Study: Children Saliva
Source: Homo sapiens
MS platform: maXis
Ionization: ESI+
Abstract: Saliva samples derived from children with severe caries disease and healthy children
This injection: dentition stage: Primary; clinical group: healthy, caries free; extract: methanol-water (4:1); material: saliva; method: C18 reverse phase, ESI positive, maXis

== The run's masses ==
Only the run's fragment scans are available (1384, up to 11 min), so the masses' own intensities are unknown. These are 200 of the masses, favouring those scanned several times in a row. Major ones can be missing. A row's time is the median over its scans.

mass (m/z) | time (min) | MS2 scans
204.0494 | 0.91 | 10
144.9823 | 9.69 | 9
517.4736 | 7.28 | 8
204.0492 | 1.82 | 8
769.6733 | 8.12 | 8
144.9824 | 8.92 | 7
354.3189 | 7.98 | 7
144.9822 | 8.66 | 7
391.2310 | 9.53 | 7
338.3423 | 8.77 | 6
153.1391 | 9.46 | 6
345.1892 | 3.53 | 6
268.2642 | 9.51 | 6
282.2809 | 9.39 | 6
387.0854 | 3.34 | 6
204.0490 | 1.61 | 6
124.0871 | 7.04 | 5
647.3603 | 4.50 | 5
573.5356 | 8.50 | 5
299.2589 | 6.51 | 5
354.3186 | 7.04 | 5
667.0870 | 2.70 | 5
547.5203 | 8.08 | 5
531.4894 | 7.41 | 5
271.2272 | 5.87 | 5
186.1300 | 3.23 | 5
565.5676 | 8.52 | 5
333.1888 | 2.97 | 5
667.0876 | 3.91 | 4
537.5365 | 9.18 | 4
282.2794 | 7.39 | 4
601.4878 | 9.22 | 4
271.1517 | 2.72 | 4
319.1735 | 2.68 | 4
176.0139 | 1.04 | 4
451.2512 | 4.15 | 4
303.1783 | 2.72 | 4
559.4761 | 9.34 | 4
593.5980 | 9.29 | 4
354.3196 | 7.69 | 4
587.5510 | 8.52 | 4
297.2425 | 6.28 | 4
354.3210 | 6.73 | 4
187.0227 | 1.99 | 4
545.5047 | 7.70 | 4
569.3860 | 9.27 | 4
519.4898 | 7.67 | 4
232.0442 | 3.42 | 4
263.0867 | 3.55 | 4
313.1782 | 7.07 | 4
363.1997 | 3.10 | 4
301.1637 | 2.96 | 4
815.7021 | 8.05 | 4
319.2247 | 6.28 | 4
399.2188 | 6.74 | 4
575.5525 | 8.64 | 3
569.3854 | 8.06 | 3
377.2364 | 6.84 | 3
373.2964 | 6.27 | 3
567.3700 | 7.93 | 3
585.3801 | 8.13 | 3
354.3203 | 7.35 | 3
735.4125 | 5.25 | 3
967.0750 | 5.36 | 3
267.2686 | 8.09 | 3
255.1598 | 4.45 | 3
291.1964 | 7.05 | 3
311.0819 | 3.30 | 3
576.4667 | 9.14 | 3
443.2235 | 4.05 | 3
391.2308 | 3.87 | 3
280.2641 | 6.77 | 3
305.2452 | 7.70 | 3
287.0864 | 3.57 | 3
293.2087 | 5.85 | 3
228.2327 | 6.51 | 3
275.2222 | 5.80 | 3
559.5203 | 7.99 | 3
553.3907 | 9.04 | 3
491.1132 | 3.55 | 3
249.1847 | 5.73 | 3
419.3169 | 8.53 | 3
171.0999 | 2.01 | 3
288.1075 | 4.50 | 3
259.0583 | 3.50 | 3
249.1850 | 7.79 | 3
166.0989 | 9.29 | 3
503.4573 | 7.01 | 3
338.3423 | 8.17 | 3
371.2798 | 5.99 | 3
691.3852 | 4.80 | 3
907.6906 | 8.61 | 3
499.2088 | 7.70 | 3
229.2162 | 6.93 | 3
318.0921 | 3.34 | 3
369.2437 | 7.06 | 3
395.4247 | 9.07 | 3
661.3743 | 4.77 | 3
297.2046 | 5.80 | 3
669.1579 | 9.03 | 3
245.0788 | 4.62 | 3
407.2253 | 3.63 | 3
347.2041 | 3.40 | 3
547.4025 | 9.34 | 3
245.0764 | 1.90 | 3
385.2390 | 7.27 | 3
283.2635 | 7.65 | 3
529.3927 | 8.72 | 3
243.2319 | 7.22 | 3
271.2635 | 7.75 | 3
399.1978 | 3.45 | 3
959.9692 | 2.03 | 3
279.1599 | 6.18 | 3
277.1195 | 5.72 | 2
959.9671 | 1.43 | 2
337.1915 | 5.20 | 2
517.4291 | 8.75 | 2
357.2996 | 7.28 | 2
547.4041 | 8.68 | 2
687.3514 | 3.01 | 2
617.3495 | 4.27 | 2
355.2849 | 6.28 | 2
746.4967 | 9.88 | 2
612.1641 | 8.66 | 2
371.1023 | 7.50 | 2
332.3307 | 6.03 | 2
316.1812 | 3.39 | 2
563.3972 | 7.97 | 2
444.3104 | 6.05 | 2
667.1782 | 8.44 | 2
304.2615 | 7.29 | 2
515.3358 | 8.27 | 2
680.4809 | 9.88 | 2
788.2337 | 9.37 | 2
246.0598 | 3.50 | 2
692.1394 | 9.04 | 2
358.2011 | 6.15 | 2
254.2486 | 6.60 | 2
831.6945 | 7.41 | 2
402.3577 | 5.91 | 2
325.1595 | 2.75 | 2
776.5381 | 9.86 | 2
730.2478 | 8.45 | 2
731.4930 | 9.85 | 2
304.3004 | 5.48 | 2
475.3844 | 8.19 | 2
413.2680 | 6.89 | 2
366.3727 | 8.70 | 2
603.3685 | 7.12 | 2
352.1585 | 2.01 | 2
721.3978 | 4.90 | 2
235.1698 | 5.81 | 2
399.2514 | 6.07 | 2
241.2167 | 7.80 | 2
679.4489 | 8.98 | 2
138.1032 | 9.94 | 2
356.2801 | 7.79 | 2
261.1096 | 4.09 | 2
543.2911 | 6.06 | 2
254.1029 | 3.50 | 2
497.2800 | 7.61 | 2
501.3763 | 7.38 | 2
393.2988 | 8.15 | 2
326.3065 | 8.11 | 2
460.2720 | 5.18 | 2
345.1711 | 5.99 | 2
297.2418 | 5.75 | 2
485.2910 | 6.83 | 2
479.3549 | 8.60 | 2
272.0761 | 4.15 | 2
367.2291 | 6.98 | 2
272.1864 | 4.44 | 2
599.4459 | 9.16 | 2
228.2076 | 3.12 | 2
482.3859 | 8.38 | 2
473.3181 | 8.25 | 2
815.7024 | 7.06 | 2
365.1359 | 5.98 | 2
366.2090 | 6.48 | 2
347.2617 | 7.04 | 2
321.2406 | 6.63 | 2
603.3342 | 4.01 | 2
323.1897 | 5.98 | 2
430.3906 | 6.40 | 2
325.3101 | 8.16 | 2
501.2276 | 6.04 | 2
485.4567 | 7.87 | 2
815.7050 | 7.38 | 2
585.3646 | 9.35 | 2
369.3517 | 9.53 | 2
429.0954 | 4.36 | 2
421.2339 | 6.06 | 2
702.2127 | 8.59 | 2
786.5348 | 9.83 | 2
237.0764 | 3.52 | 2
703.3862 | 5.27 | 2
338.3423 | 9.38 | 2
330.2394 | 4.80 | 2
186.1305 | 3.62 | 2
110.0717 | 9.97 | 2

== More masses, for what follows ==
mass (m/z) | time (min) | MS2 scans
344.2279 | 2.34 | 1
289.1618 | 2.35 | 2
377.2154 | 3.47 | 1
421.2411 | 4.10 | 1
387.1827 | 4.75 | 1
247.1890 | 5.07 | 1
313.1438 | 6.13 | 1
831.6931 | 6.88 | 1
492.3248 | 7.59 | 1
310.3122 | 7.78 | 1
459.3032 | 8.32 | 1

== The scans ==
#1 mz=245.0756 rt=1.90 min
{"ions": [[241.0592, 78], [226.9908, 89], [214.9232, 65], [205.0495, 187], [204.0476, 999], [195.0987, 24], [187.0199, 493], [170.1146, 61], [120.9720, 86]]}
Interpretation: Tentatively 4-(2-Aminoethyl)benzenesulfonyl fluoride, NCCc1ccc(S(=O)(=O)F)cc1 (C8H10FNO2S, [M+CH3CN+H]+). This ion alone may not settle the call. Estimated probability 0.55.
Peaks: m/z 204.0476 C8H11FNO2S+ (C2H3N lost)

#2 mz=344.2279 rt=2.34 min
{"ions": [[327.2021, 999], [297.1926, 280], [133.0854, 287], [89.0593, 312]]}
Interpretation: Tentatively heptaethylene glycol, OCCOCCOCCOCCOCCOCCOCCO (C14H30O8, [M+NH4]+). This spectrum alone may not be enough to confirm it. Estimated probability 0.59.
Candidates for C14H30O8 [M+NH4]+, with the chance of each: heptaethylene glycol, OCCOCCOCCOCCOCCOCCOCCO, p=0.59; other, p=0.41
Peaks: m/z 89.0593 C4H9O2+; m/z 133.0854 C6H13O3+; m/z 297.1926 C13H29O7+ (CH5NO lost); m/z 327.2021 C14H31O8+ (NH3 lost)

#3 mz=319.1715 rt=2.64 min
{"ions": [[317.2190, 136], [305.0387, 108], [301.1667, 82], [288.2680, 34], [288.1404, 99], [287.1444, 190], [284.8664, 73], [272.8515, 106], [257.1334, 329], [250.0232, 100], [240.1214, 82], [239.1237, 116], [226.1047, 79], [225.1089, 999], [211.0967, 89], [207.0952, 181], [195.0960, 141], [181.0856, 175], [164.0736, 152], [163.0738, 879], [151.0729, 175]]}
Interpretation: [M+H]+ of C11H22N6O5; a weak lead is COCN(CO)c1nc(NCO)nc(N(COC)COC)n1 or something close to it. Estimated probability 0.52.
Candidates for C11H22N6O5 [M+H]+, with the chance of each: COCN(CO)c1nc(NCO)nc(N(COC)COC)n1, p=0.30; COCNc1nc(N(CO)COC)nc(N(CO)COC)n1, p=0.24; other, p=0.46
Peaks: m/z 163.0738 C8H9N3O+•; m/z 225.1089 C8H13N6O2+; m/z 239.1237 C9H15N6O2+; m/z 287.1444 C10H19N6O4+ (CH4O lost)

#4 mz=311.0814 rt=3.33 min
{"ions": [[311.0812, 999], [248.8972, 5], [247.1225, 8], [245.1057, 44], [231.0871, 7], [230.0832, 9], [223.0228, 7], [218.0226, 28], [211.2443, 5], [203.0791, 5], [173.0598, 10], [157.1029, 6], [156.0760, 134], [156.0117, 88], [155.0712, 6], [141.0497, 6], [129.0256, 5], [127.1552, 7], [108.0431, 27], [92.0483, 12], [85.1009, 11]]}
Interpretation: [M+H]+ of Sulfadimethoxine (C12H14N4O4S); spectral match. c1(N)ccc(S(=O)(=O)Nc2cc(OC)nc(OC)n2)cc1. Compound class: Benzenoids / Benzene and substituted derivatives.
Peaks: m/z 92.0483 C6H6N+ from *c1ccc(N)cc1; m/z 108.0431 C4H4N4+•; m/z 155.0712 C8H11O3+; m/z 156.0117 C6H6NO2S+ from *S(=O)(=O)c1ccc(N)cc1; m/z 156.0760 C6H10N3O2+ from *Nc1cc(OC)nc(OC)n1; m/z 218.0226 C6H8N3O4S+ from *S(=O)(=O)Nc1cc(OC)nc(OC)n1; m/z 311.0812 precursor

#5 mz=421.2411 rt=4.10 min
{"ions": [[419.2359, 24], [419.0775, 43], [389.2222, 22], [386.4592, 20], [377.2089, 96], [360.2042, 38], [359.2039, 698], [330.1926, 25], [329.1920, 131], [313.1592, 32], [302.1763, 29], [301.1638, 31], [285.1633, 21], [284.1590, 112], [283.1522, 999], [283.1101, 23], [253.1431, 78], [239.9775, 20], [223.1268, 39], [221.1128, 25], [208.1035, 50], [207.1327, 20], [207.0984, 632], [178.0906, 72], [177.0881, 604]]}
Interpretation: Likely COCOCN(COC)c1nc(N(COC)COC)nc(N(COC)COC)n1 (C16H32N6O7, [M+H]+). Estimated probability 0.73. Likely class: Organonitrogen compounds.
Candidates for C16H32N6O7 [M+H]+, with the chance of each: COCOCN(COC)c1nc(N(COC)COC)nc(N(COC)COC)n1, p=0.73; other, p=0.27
Peaks: m/z 177.0881 C7H9N6+; m/z 329.1920 C13H25N6O4+ (C3H8O3 lost); m/z 359.2039 C14H27N6O5+ from *CN(COC)c1nc(N(COC)COC)nc(N(COC)COC)n1

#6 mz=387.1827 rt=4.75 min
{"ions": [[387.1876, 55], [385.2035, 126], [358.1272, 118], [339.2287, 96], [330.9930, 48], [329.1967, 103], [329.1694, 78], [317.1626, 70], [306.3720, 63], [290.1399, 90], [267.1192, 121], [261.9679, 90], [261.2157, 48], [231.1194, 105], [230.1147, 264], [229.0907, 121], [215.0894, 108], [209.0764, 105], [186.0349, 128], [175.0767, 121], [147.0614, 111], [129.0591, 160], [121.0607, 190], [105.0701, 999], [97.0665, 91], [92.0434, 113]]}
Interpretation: Tentatively Cc1ccc(C2OC3COC(c4ccc(C)cc4)OC3C(C(O)CO)O2)cc1 (C22H26O6, [M+H]+).

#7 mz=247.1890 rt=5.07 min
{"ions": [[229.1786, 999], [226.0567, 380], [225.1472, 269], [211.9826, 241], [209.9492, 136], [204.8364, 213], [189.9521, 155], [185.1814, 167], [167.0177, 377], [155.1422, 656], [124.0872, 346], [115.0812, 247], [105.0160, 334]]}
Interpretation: A weak lead: MG 10:0, C13H26O4, [M+H]+.

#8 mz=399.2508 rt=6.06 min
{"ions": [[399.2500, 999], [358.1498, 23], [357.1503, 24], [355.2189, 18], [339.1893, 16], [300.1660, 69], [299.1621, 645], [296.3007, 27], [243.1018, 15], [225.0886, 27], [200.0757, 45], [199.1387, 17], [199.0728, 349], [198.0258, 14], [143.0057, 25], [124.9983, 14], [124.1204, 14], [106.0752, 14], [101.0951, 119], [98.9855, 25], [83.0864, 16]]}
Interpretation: Likely Tri(butoxyethyl)phosphate, CCCCOCCOP(=O)(OCCOCCCC)OCCOCCCC (C18H39O7P, [M+H]+). Estimated probability 0.89. Likely class: Organic phosphoric acids and derivatives.
Candidates for C18H39O7P [M+H]+, with the chance of each: Tri(butoxyethyl)phosphate, CCCCOCCOP(=O)(OCCOCCCC)OCCOCCCC, p=0.89; tris[2-(2-methylpropoxy)ethyl] phosphate, CC(C)COCCOP(=O)(OCCOCC(C)C)OCCOCC(C)C, p=0.03; other, p=0.08
Peaks: m/z 101.0951 C6H13O+ from *CCOCCCC; m/z 199.0728 C6H16O5P+; m/z 225.0886 C8H18O5P+; m/z 299.1621 C12H28O6P+ from *OP(=O)(OCCOCCCC)OCCOCCCC; m/z 399.2500 precursor

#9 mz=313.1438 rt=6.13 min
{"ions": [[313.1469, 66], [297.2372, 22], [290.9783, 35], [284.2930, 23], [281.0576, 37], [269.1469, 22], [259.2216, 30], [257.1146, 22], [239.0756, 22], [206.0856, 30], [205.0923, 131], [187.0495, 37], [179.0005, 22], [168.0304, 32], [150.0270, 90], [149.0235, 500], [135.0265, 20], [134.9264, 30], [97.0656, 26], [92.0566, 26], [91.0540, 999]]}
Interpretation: [M+H]+ of C19H20O4; a weak lead is Benzyl butyl phthalate, CCCCOC(=O)c1ccccc1C(=O)OCc1ccccc1 or something close to it. Estimated probability 0.52. Likely class: Benzene and substituted derivatives. A better scan would help confirm this.
Peaks: m/z 91.0540 C7H7+; m/z 149.0235 C8H5O3+; m/z 313.1469 precursor

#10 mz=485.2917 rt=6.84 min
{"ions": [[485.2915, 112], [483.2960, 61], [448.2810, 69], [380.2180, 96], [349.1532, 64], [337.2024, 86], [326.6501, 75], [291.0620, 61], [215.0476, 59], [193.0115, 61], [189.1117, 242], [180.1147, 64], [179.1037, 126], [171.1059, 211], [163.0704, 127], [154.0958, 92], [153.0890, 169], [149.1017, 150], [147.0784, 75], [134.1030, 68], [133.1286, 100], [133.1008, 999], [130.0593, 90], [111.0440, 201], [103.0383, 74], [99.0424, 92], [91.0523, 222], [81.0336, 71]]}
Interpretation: Likely CCCc1ccc(C2OC(C(O)CO)C3OC(c4ccc(CCC)cc4)OC(CCC)C3O2)cc1 (C29H40O6, [M+H]+). A better scan would help confirm this. Estimated probability 0.77.
Candidates for C29H40O6 [M+H]+, with the chance of each: CCCc1ccc(C2OC(C(O)CO)C3OC(c4ccc(CCC)cc4)OC(CCC)C3O2)cc1, p=0.77; other, p=0.23
Peaks: m/z 81.0336 C5H5O+; m/z 103.0383 C4H7O3+; m/z 111.0440 C6H7O2+; m/z 133.1008 C10H13+; m/z 189.1117 C9H17O4+; m/z 337.2024 C19H29O5+; m/z 485.2915 precursor

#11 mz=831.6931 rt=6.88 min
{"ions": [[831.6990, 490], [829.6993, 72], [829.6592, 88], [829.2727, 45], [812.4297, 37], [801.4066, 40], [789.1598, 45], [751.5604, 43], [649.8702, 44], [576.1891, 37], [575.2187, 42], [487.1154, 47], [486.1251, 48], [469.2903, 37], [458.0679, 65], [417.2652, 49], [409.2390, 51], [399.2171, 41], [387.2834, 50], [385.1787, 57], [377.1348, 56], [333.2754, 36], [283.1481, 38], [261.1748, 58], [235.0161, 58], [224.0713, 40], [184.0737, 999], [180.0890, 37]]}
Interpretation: A weak lead: SM 42:1;O3, C47H95N2O7P, [M+H]+. Estimated probability 0.57.
Peaks: m/z 184.0737 C5H15NO4P+; m/z 831.6990 precursor

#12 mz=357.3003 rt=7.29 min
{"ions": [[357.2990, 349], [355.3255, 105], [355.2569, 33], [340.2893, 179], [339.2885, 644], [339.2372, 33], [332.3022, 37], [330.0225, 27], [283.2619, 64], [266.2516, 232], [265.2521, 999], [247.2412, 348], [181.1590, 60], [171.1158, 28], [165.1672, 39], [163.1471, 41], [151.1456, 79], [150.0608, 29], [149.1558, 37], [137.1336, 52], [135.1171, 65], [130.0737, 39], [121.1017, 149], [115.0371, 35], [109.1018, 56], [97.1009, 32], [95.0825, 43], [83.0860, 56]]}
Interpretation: C21H40O4, [M+H]+: MG 18:1 or an isomer (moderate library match). Belongs to monoacylglycerol.
Peaks: m/z 83.0860 C6H11+; m/z 97.1009 C7H13+; m/z 109.1018 C8H13+; m/z 121.1017 C9H13+; m/z 135.1171 C10H15+; m/z 163.1471 C12H19+; m/z 247.2412 C18H31+; m/z 265.2521 C18H33O+ (C3H8O3 lost); m/z 283.2619 C18H35O2+ (C3H6O2 lost); m/z 339.2885 C21H39O3+ (H2O lost); m/z 357.2990 precursor

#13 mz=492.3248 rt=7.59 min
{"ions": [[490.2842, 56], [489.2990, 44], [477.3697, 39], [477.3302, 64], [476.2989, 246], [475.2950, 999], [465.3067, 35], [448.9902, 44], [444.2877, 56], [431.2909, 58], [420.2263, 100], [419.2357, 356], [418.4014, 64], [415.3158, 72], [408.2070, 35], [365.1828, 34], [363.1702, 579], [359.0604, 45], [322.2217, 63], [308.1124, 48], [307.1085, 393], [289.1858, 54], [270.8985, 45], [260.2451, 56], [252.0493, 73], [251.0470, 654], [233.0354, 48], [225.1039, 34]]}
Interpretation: Tentatively bis(2,4-ditert-butylphenyl) hydrogen phosphate, CC(C)(C)c1ccc(OP(=O)(O)Oc2ccc(C(C)(C)C)cc2C(C)(C)C)c(C(C)(C)C)c1 (C28H43O4P, [M+NH4]+). Estimated probability 0.70.
Candidates for C28H43O4P [M+NH4]+, with the chance of each: bis(2,4-ditert-butylphenyl) hydrogen phosphate, CC(C)(C)c1ccc(OP(=O)(O)Oc2ccc(C(C)(C)C)cc2C(C)(C)C)c(C(C)(C)C)c1, p=0.70; other, p=0.30
Peaks: m/z 233.0354 C12H10O3P+; m/z 251.0470 C12H12O4P+; m/z 307.1085 C16H20O4P+; m/z 363.1702 C20H28O4P+; m/z 419.2357 C24H36O4P+ (C4H11N lost); m/z 475.2950 C28H44O4P+ (NH3 lost)

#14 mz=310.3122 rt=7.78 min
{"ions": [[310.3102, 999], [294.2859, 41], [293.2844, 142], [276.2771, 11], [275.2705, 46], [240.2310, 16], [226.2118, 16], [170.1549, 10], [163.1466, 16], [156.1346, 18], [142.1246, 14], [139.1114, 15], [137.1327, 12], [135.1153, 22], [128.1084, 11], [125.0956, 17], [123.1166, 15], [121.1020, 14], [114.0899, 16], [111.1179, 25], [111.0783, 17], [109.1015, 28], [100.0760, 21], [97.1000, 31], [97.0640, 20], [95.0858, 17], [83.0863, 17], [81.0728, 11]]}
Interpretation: A weak lead: FA 20:1 amide, C20H39NO, [M+H]+. Estimated probability 0.57.
Peaks: m/z 83.0863 C6H11+; m/z 95.0858 C7H11+; m/z 97.0640 C6H9O+; m/z 97.1000 C7H13+; m/z 100.0760 C5H10NO+; m/z 109.1015 C8H13+; m/z 111.1179 C8H15+; m/z 121.1020 C9H13+; m/z 123.1166 C9H15+; m/z 125.0956 C8H13O+; m/z 137.1327 C10H17+; m/z 139.1114 C9H15O+; m/z 170.1549 C10H20NO+; m/z 240.2310 C15H30NO+ (C5H10 lost); m/z 293.2844 C20H37O+ (NH3 lost); m/z 310.3102 precursor

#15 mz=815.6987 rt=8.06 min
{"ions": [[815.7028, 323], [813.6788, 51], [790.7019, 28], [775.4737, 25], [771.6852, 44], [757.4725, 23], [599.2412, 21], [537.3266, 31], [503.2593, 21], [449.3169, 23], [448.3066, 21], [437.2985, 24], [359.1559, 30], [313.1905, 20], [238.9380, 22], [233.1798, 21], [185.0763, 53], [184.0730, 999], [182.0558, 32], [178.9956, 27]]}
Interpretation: sphingomyelin; SM 42:1;O2; C47H95N2O6P; [M+H]+. Sum composition; the individual chains are not resolved.
Peaks: m/z 184.0730 C5H15NO4P+; m/z 815.7028 precursor

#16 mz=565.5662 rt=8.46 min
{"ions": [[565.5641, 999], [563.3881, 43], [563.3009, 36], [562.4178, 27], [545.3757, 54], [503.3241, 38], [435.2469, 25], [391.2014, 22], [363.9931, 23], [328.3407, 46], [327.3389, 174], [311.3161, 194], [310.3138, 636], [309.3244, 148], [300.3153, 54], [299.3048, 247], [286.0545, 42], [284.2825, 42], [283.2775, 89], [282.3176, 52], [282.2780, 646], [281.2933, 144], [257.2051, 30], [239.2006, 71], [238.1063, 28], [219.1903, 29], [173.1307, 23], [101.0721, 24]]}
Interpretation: Likely N-[2-(hexadecanoylamino)ethyl]octadecanamide, CCCCCCCCCCCCCCCCCC(=O)NCCNC(=O)CCCCCCCCCCCCCCC or a close isomer (C36H72N2O2, [M+H]+). Estimated probability 0.75.
Peaks: m/z 239.2006 C15H27O2+; m/z 281.2933 C18H37N2+; m/z 282.2780 C18H36NO+; m/z 299.3048 C18H39N2O+; m/z 309.3244 C20H41N2+; m/z 327.3389 C20H43N2O+; m/z 565.5641 precursor

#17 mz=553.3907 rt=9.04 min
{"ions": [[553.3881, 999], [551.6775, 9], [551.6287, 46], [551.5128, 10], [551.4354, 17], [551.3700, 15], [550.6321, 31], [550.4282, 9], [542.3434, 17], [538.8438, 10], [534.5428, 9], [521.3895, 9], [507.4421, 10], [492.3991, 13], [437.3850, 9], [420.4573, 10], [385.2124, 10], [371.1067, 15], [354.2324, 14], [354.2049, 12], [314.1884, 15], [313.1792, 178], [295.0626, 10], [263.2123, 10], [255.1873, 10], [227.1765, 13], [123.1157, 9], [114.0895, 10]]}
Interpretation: [M+Na]+ of C33H54O5; a weak lead is vitamin e succinate, Cc1c(C)c2c(c(C)c1OC(=O)CCC(=O)O)CCC(C)(CCCC(C)CCCC(C)CCCC(C)C)O2 or something close to it. A better scan would help confirm this. Estimated probability 0.55.
Peaks: m/z 123.1157 C9H15+; m/z 553.3881 precursor

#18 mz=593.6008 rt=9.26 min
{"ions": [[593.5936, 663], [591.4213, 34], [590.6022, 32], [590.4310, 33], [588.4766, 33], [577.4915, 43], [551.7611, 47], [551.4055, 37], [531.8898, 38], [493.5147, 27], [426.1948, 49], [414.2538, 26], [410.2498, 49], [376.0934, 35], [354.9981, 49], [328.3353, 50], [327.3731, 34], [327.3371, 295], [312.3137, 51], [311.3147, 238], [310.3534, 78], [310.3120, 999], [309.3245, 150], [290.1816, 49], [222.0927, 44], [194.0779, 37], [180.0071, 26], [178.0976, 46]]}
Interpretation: Likely CCCCCCCCCCCCCCCCCC(=O)NCCNC(=O)CCCCCCCCCCCCCCCCC or a close isomer (C38H76N2O2, [M+H]+). Estimated probability 0.72. Likely class: Fatty Acyls.
Peaks: m/z 309.3245 C20H41N2+; m/z 310.3120 C20H40NO+; m/z 327.3371 C20H43N2O+; m/z 593.5936 precursor

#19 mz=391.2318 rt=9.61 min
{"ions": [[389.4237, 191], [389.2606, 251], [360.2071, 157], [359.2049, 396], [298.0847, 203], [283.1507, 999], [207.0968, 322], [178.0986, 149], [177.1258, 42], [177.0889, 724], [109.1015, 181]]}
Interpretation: [M+H]+ of C15H30N6O6: Hexa(methoxymethyl)melamine, COCN(COC)c1nc(N(COC)COC)nc(N(COC)COC)n1, or an isomer much like it. Estimated probability 0.90. Likely class: Organonitrogen compounds.
Candidates for C15H30N6O6 [M+H]+, with the chance of each: Hexa(methoxymethyl)melamine, COCN(COC)c1nc(N(COC)COC)nc(N(COC)COC)n1, p=0.46; other, p=0.54
Peaks: m/z 109.1015 C8H13+; m/z 177.0889 C7H9N6+; m/z 207.0968 C7H15N2O5+; m/z 283.1507 C13H21N3O4+•; m/z 359.2049 C14H27N6O5+ (CH4O lost)

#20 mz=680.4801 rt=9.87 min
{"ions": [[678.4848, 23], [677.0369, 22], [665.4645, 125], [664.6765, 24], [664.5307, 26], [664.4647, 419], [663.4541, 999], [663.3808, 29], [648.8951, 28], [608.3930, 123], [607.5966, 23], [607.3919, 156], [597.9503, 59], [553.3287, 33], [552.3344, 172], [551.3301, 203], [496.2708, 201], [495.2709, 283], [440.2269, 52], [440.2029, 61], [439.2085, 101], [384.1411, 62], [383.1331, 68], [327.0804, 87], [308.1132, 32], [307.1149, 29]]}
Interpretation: Likely Tris(2,4-di-tert-butylphenyl)phosphate, CC(C)(C)c1ccc(OP(=O)(Oc2ccc(C(C)(C)C)cc2C(C)(C)C)Oc2ccc(C(C)(C)C)cc2C(C)(C)C)c(C(C)(C)C)c1 (C42H63O4P, [M+NH4]+). Estimated probability 0.77. Likely class: Organic phosphoric acids and derivatives.
Candidates for C42H63O4P [M+NH4]+, with the chance of each: Tris(2,4-di-tert-butylphenyl)phosphate, CC(C)(C)c1ccc(OP(=O)(Oc2ccc(C(C)(C)C)cc2C(C)(C)C)Oc2ccc(C(C)(C)C)cc2C(C)(C)C)c(C(C)(C)C)c1, p=0.77; other, p=0.23
Peaks: m/z 496.2708 C30H41O4P+•; m/z 551.3301 C34H48O4P+; m/z 552.3344 C34H49O4P+•; m/z 607.3919 C38H56O4P+ (C4H11N lost); m/z 663.4541 C42H64O4P+ (NH3 lost); m/z 664.4647 C42H65O4P+•

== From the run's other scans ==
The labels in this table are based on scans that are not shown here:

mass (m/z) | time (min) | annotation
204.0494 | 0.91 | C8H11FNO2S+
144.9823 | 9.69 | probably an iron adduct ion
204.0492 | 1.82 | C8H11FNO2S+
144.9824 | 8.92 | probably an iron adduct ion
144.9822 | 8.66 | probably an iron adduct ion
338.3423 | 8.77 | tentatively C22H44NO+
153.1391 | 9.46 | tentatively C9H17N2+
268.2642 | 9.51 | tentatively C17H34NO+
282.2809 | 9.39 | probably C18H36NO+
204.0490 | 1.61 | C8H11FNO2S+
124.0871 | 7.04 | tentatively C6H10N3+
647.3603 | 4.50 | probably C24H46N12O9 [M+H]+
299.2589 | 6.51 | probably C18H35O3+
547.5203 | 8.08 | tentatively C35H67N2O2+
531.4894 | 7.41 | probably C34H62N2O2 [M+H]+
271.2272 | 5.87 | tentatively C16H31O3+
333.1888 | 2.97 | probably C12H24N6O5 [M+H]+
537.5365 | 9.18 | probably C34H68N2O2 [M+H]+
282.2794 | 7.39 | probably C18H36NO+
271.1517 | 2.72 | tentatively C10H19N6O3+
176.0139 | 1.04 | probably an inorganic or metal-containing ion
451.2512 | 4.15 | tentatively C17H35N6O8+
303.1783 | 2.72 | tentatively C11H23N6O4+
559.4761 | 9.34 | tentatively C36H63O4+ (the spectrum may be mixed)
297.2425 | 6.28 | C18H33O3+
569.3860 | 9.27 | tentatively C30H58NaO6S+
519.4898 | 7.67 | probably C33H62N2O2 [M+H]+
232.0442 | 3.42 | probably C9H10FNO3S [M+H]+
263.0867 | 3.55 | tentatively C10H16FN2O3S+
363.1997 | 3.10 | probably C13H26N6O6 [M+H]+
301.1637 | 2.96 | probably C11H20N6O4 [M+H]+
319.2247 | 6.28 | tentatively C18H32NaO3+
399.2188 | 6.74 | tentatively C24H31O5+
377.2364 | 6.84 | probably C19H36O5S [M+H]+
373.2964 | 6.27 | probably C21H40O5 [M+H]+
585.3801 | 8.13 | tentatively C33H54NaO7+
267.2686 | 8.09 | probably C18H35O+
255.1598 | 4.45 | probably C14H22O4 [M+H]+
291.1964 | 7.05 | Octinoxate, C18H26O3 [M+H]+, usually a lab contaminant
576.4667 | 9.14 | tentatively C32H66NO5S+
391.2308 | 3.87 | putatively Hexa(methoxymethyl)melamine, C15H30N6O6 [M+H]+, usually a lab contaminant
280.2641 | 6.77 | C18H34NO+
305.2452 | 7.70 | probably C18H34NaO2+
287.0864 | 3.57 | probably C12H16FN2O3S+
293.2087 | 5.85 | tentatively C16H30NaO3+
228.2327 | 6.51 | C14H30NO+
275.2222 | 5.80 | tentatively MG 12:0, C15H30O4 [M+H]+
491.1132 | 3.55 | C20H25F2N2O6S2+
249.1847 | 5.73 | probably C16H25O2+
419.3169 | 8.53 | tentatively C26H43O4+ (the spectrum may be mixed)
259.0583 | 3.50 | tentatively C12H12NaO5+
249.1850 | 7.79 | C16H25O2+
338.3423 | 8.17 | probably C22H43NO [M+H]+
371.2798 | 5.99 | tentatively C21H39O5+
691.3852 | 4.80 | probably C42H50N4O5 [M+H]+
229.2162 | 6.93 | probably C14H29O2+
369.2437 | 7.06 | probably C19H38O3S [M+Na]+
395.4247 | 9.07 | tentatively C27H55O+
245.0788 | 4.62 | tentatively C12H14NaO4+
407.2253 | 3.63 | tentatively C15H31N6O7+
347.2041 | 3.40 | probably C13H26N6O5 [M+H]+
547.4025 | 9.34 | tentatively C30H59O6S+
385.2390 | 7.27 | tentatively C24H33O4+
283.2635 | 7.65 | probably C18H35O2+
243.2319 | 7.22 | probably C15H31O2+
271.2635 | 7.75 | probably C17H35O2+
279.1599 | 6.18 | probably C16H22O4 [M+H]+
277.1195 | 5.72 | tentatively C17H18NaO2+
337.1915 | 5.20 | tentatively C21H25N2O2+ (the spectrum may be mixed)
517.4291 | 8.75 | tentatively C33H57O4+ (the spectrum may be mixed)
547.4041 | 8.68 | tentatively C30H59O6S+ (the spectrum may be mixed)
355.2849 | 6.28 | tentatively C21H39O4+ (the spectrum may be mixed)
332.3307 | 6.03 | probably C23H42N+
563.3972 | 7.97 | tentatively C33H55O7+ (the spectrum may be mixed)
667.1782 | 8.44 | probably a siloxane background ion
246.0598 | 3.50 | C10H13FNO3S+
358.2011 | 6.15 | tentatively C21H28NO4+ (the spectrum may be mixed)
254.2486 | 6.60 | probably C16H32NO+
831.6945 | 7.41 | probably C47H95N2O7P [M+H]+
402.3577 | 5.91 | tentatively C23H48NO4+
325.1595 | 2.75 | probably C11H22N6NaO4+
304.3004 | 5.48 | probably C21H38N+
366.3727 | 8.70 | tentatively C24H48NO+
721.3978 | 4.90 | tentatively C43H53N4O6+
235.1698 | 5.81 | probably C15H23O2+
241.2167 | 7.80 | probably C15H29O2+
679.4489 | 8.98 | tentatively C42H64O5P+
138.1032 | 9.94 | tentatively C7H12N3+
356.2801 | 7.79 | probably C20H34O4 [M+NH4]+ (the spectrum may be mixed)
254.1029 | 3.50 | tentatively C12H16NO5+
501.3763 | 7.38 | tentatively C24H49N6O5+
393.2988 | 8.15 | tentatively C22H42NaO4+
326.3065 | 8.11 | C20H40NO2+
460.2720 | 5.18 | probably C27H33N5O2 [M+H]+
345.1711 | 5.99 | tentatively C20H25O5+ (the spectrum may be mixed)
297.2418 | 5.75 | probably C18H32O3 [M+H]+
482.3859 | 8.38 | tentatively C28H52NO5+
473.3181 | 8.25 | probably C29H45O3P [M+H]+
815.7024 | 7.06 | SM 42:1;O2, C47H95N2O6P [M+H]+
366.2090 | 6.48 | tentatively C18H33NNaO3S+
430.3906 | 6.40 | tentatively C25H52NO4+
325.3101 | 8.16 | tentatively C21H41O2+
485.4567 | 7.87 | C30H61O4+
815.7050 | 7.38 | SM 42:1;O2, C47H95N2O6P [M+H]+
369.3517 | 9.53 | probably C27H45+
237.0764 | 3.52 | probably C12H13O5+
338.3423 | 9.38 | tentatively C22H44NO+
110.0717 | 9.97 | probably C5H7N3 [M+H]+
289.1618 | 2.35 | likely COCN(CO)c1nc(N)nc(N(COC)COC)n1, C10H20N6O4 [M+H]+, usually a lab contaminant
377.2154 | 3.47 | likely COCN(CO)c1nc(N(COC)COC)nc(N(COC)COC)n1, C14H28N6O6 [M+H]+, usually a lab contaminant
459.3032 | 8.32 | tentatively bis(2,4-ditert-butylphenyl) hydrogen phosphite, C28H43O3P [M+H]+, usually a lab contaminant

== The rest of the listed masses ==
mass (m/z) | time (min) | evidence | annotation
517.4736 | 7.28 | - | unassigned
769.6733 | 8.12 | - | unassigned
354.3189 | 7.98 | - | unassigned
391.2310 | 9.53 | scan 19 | Hexa(methoxymethyl)melamine or an isomer, C15H30N6O6 [M+H]+, usually a lab contaminant
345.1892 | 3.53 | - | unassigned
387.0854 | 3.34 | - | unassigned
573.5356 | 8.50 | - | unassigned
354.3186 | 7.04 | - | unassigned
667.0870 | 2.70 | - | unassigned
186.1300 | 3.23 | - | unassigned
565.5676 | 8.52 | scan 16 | likely N-[2-(hexadecanoylamino)ethyl]octadecanamide or an isomer, C36H72N2O2 [M+H]+, usually a lab contaminant
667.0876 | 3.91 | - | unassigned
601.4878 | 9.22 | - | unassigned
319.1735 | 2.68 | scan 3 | tentatively COCN(CO)c1nc(NCO)nc(N(COC)COC)n1 or an isomer, C11H22N6O5 [M+H]+, usually a lab contaminant
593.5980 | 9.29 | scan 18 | likely CCCCCCCCCCCCCCCCCC(=O)NCCNC(=O)CCCCCCCCCCCCCCCCC or an isomer, C38H76N2O2 [M+H]+, usually a lab contaminant
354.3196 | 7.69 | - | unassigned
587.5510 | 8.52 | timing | probably [M+Na]+ of the molecule that gives 565.5676 (likely N-[2-(hexadecanoylamino)ethyl]octadecanamide or an isomer), usually a lab contaminant
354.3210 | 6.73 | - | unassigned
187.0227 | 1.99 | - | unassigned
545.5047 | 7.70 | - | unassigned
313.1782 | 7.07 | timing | probably [M+Na]+ of the molecule that gives 291.1964 (Octinoxate), usually a lab contaminant
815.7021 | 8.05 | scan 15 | SM 42:1;O2, C47H95N2O6P [M+H]+
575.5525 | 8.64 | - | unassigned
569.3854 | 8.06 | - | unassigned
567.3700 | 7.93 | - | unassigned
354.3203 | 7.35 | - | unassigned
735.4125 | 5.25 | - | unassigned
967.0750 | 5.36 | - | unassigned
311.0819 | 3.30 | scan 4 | putatively Sulfadimethoxine, C12H14N4O4S [M+H]+, often an added standard
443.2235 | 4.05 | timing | probably [M+Na]+ of the molecule that gives 421.2411 (likely COCOCN(COC)c1nc(N(COC)COC)nc(N(COC)COC)n1), usually a lab contaminant
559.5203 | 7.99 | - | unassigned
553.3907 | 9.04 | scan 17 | tentatively vitamin e succinate or an isomer, C33H54O5 [M+Na]+
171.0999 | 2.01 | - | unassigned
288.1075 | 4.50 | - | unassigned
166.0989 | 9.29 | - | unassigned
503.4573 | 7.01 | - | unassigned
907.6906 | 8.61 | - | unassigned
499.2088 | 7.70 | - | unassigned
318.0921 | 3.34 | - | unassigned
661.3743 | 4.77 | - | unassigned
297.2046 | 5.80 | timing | probably [M+Na]+ of the molecule that gives 275.2222 (tentatively MG 12:0)
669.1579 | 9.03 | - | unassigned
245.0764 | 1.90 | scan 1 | tentatively 4-(2-Aminoethyl)benzenesulfonyl fluoride, C8H10FNO2S [M+CH3CN+H]+, usually a lab contaminant
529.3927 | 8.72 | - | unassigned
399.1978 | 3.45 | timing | probably [M+Na]+ of the molecule that gives 377.2154 (likely COCN(CO)c1nc(N(COC)COC)nc(N(COC)COC)n1), usually a lab contaminant
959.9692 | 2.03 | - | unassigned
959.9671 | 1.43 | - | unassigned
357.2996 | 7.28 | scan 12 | tentatively MG 18:1 or an isomer, C21H40O4 [M+H]+
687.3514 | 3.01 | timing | probably [2M+Na]+ of the molecule that gives 333.1888 (C12H24N6O5)
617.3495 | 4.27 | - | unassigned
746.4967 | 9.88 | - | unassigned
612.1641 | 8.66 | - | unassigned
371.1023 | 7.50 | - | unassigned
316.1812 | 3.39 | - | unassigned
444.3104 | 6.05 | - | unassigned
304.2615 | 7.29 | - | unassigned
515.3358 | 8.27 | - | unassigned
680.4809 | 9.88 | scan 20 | likely Tris(2,4-di-tert-butylphenyl)phosphate, C42H63O4P [M+NH4]+, usually a lab contaminant
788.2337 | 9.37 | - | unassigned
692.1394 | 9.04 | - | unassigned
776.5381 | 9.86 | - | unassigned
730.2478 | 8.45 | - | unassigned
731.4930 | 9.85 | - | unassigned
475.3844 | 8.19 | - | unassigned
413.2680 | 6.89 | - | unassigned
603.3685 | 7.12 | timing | probably [2M+Na]+ of the molecule that gives 291.1964 (Octinoxate), usually a lab contaminant
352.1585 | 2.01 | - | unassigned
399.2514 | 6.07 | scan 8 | likely Tri(butoxyethyl)phosphate, C18H39O7P [M+H]+, usually a lab contaminant
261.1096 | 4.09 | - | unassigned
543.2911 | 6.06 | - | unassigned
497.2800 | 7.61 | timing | probably [M+Na]+ of the molecule that gives 492.3248 (C28H43O4P), usually a lab contaminant
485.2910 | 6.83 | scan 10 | likely CCCc1ccc(C2OC(C(O)CO)C3OC(c4ccc(CCC)cc4)OC(CCC)C3O2)cc1, C29H40O6 [M+H]+
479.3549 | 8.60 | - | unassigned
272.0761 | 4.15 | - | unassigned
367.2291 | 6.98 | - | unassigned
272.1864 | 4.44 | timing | probably [M+NH4]+ of the molecule that gives 255.1598 (C14H22O4)
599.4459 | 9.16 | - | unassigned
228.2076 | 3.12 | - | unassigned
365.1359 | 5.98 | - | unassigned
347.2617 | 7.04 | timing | probably [M+H]+ of the molecule that gives 369.2437 (C19H38O3S)
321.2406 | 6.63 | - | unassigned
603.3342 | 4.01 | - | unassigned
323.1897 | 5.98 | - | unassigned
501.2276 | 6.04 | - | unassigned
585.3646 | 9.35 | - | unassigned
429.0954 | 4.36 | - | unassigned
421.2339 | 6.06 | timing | probably [M+Na]+ of the molecule that gives 399.2514 (likely Tri(butoxyethyl)phosphate), usually a lab contaminant
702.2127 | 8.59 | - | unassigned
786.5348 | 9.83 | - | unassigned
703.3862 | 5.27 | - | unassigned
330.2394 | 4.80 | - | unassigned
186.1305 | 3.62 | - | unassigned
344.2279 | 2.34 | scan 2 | tentatively heptaethylene glycol, C14H30O8 [M+NH4]+, usually a lab contaminant
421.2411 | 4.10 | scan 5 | likely COCOCN(COC)c1nc(N(COC)COC)nc(N(COC)COC)n1, C16H32N6O7 [M+H]+, usually a lab contaminant
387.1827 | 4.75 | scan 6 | tentatively Cc1ccc(C2OC3COC(c4ccc(C)cc4)OC3C(C(O)CO)O2)cc1, C22H26O6 [M+H]+
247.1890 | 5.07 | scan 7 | tentatively MG 10:0, C13H26O4 [M+H]+
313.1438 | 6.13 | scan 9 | tentatively Benzyl butyl phthalate or an isomer, C19H20O4 [M+H]+, usually a lab contaminant
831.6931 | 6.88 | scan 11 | tentatively SM 42:1;O3, C47H95N2O7P [M+H]+
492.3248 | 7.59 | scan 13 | tentatively bis(2,4-ditert-butylphenyl) hydrogen phosphate, C28H43O4P [M+NH4]+, usually a lab contaminant
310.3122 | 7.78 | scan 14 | tentatively FA 20:1 amide, C20H39NO [M+H]+

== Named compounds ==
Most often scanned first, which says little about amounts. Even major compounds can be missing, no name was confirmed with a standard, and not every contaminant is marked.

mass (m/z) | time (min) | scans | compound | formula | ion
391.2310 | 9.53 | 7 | Hexa(methoxymethyl)melamine or an isomer, usually a lab contaminant | C15H30N6O6 | [M+H]+
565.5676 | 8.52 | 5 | likely N-[2-(hexadecanoylamino)ethyl]octadecanamide or an isomer, usually a lab contaminant | C36H72N2O2 | [M+H]+
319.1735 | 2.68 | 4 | tentatively COCN(CO)c1nc(NCO)nc(N(COC)COC)n1 or an isomer, usually a lab contaminant | C11H22N6O5 | [M+H]+
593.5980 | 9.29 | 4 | likely CCCCCCCCCCCCCCCCCC(=O)NCCNC(=O)CCCCCCCCCCCCCCCCC or an isomer, usually a lab contaminant | C38H76N2O2 | [M+H]+
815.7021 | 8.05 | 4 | SM 42:1;O2 | C47H95N2O6P | [M+H]+
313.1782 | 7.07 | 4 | Octinoxate, usually a lab contaminant | C18H26O3 | probably [M+Na]+
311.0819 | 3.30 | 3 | putatively Sulfadimethoxine, often an added standard | C12H14N4O4S | [M+H]+
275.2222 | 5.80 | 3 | tentatively MG 12:0 | C15H30O4 | [M+H]+
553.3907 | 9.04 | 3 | tentatively vitamin e succinate or an isomer | C33H54O5 | [M+Na]+
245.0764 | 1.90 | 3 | tentatively 4-(2-Aminoethyl)benzenesulfonyl fluoride, usually a lab contaminant | C8H10FNO2S | [M+CH3CN+H]+
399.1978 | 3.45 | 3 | likely COCN(CO)c1nc(N(COC)COC)nc(N(COC)COC)n1, usually a lab contaminant | C14H28N6O6 | probably [M+Na]+
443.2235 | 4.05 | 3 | likely COCOCN(COC)c1nc(N(COC)COC)nc(N(COC)COC)n1, usually a lab contaminant | C16H32N6O7 | probably [M+Na]+
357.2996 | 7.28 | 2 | tentatively MG 18:1 or an isomer | C21H40O4 | [M+H]+
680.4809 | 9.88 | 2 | likely Tris(2,4-di-tert-butylphenyl)phosphate, usually a lab contaminant | C42H63O4P | [M+NH4]+
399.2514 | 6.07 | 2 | likely Tri(butoxyethyl)phosphate, usually a lab contaminant | C18H39O7P | [M+H]+
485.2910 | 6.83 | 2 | likely CCCc1ccc(C2OC(C(O)CO)C3OC(c4ccc(CCC)cc4)OC(CCC)C3O2)cc1 | C29H40O6 | [M+H]+
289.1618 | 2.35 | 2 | likely COCN(CO)c1nc(N)nc(N(COC)COC)n1, usually a lab contaminant | C10H20N6O4 | [M+H]+
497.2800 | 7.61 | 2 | tentatively bis(2,4-ditert-butylphenyl) hydrogen phosphate, usually a lab contaminant | C28H43O4P | probably [M+Na]+
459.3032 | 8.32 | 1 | tentatively bis(2,4-ditert-butylphenyl) hydrogen phosphite, usually a lab contaminant | C28H43O3P | [M+H]+
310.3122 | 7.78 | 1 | tentatively FA 20:1 amide | C20H39NO | [M+H]+
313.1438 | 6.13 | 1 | tentatively Benzyl butyl phthalate or an isomer, usually a lab contaminant | C19H20O4 | [M+H]+
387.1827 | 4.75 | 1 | tentatively Cc1ccc(C2OC3COC(c4ccc(C)cc4)OC3C(C(O)CO)O2)cc1 | C22H26O6 | [M+H]+
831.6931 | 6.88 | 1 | tentatively SM 42:1;O3 | C47H95N2O7P | [M+H]+
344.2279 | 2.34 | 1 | tentatively heptaethylene glycol, usually a lab contaminant | C14H30O8 | [M+NH4]+
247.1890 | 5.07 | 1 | tentatively MG 10:0 | C13H26O4 | [M+H]+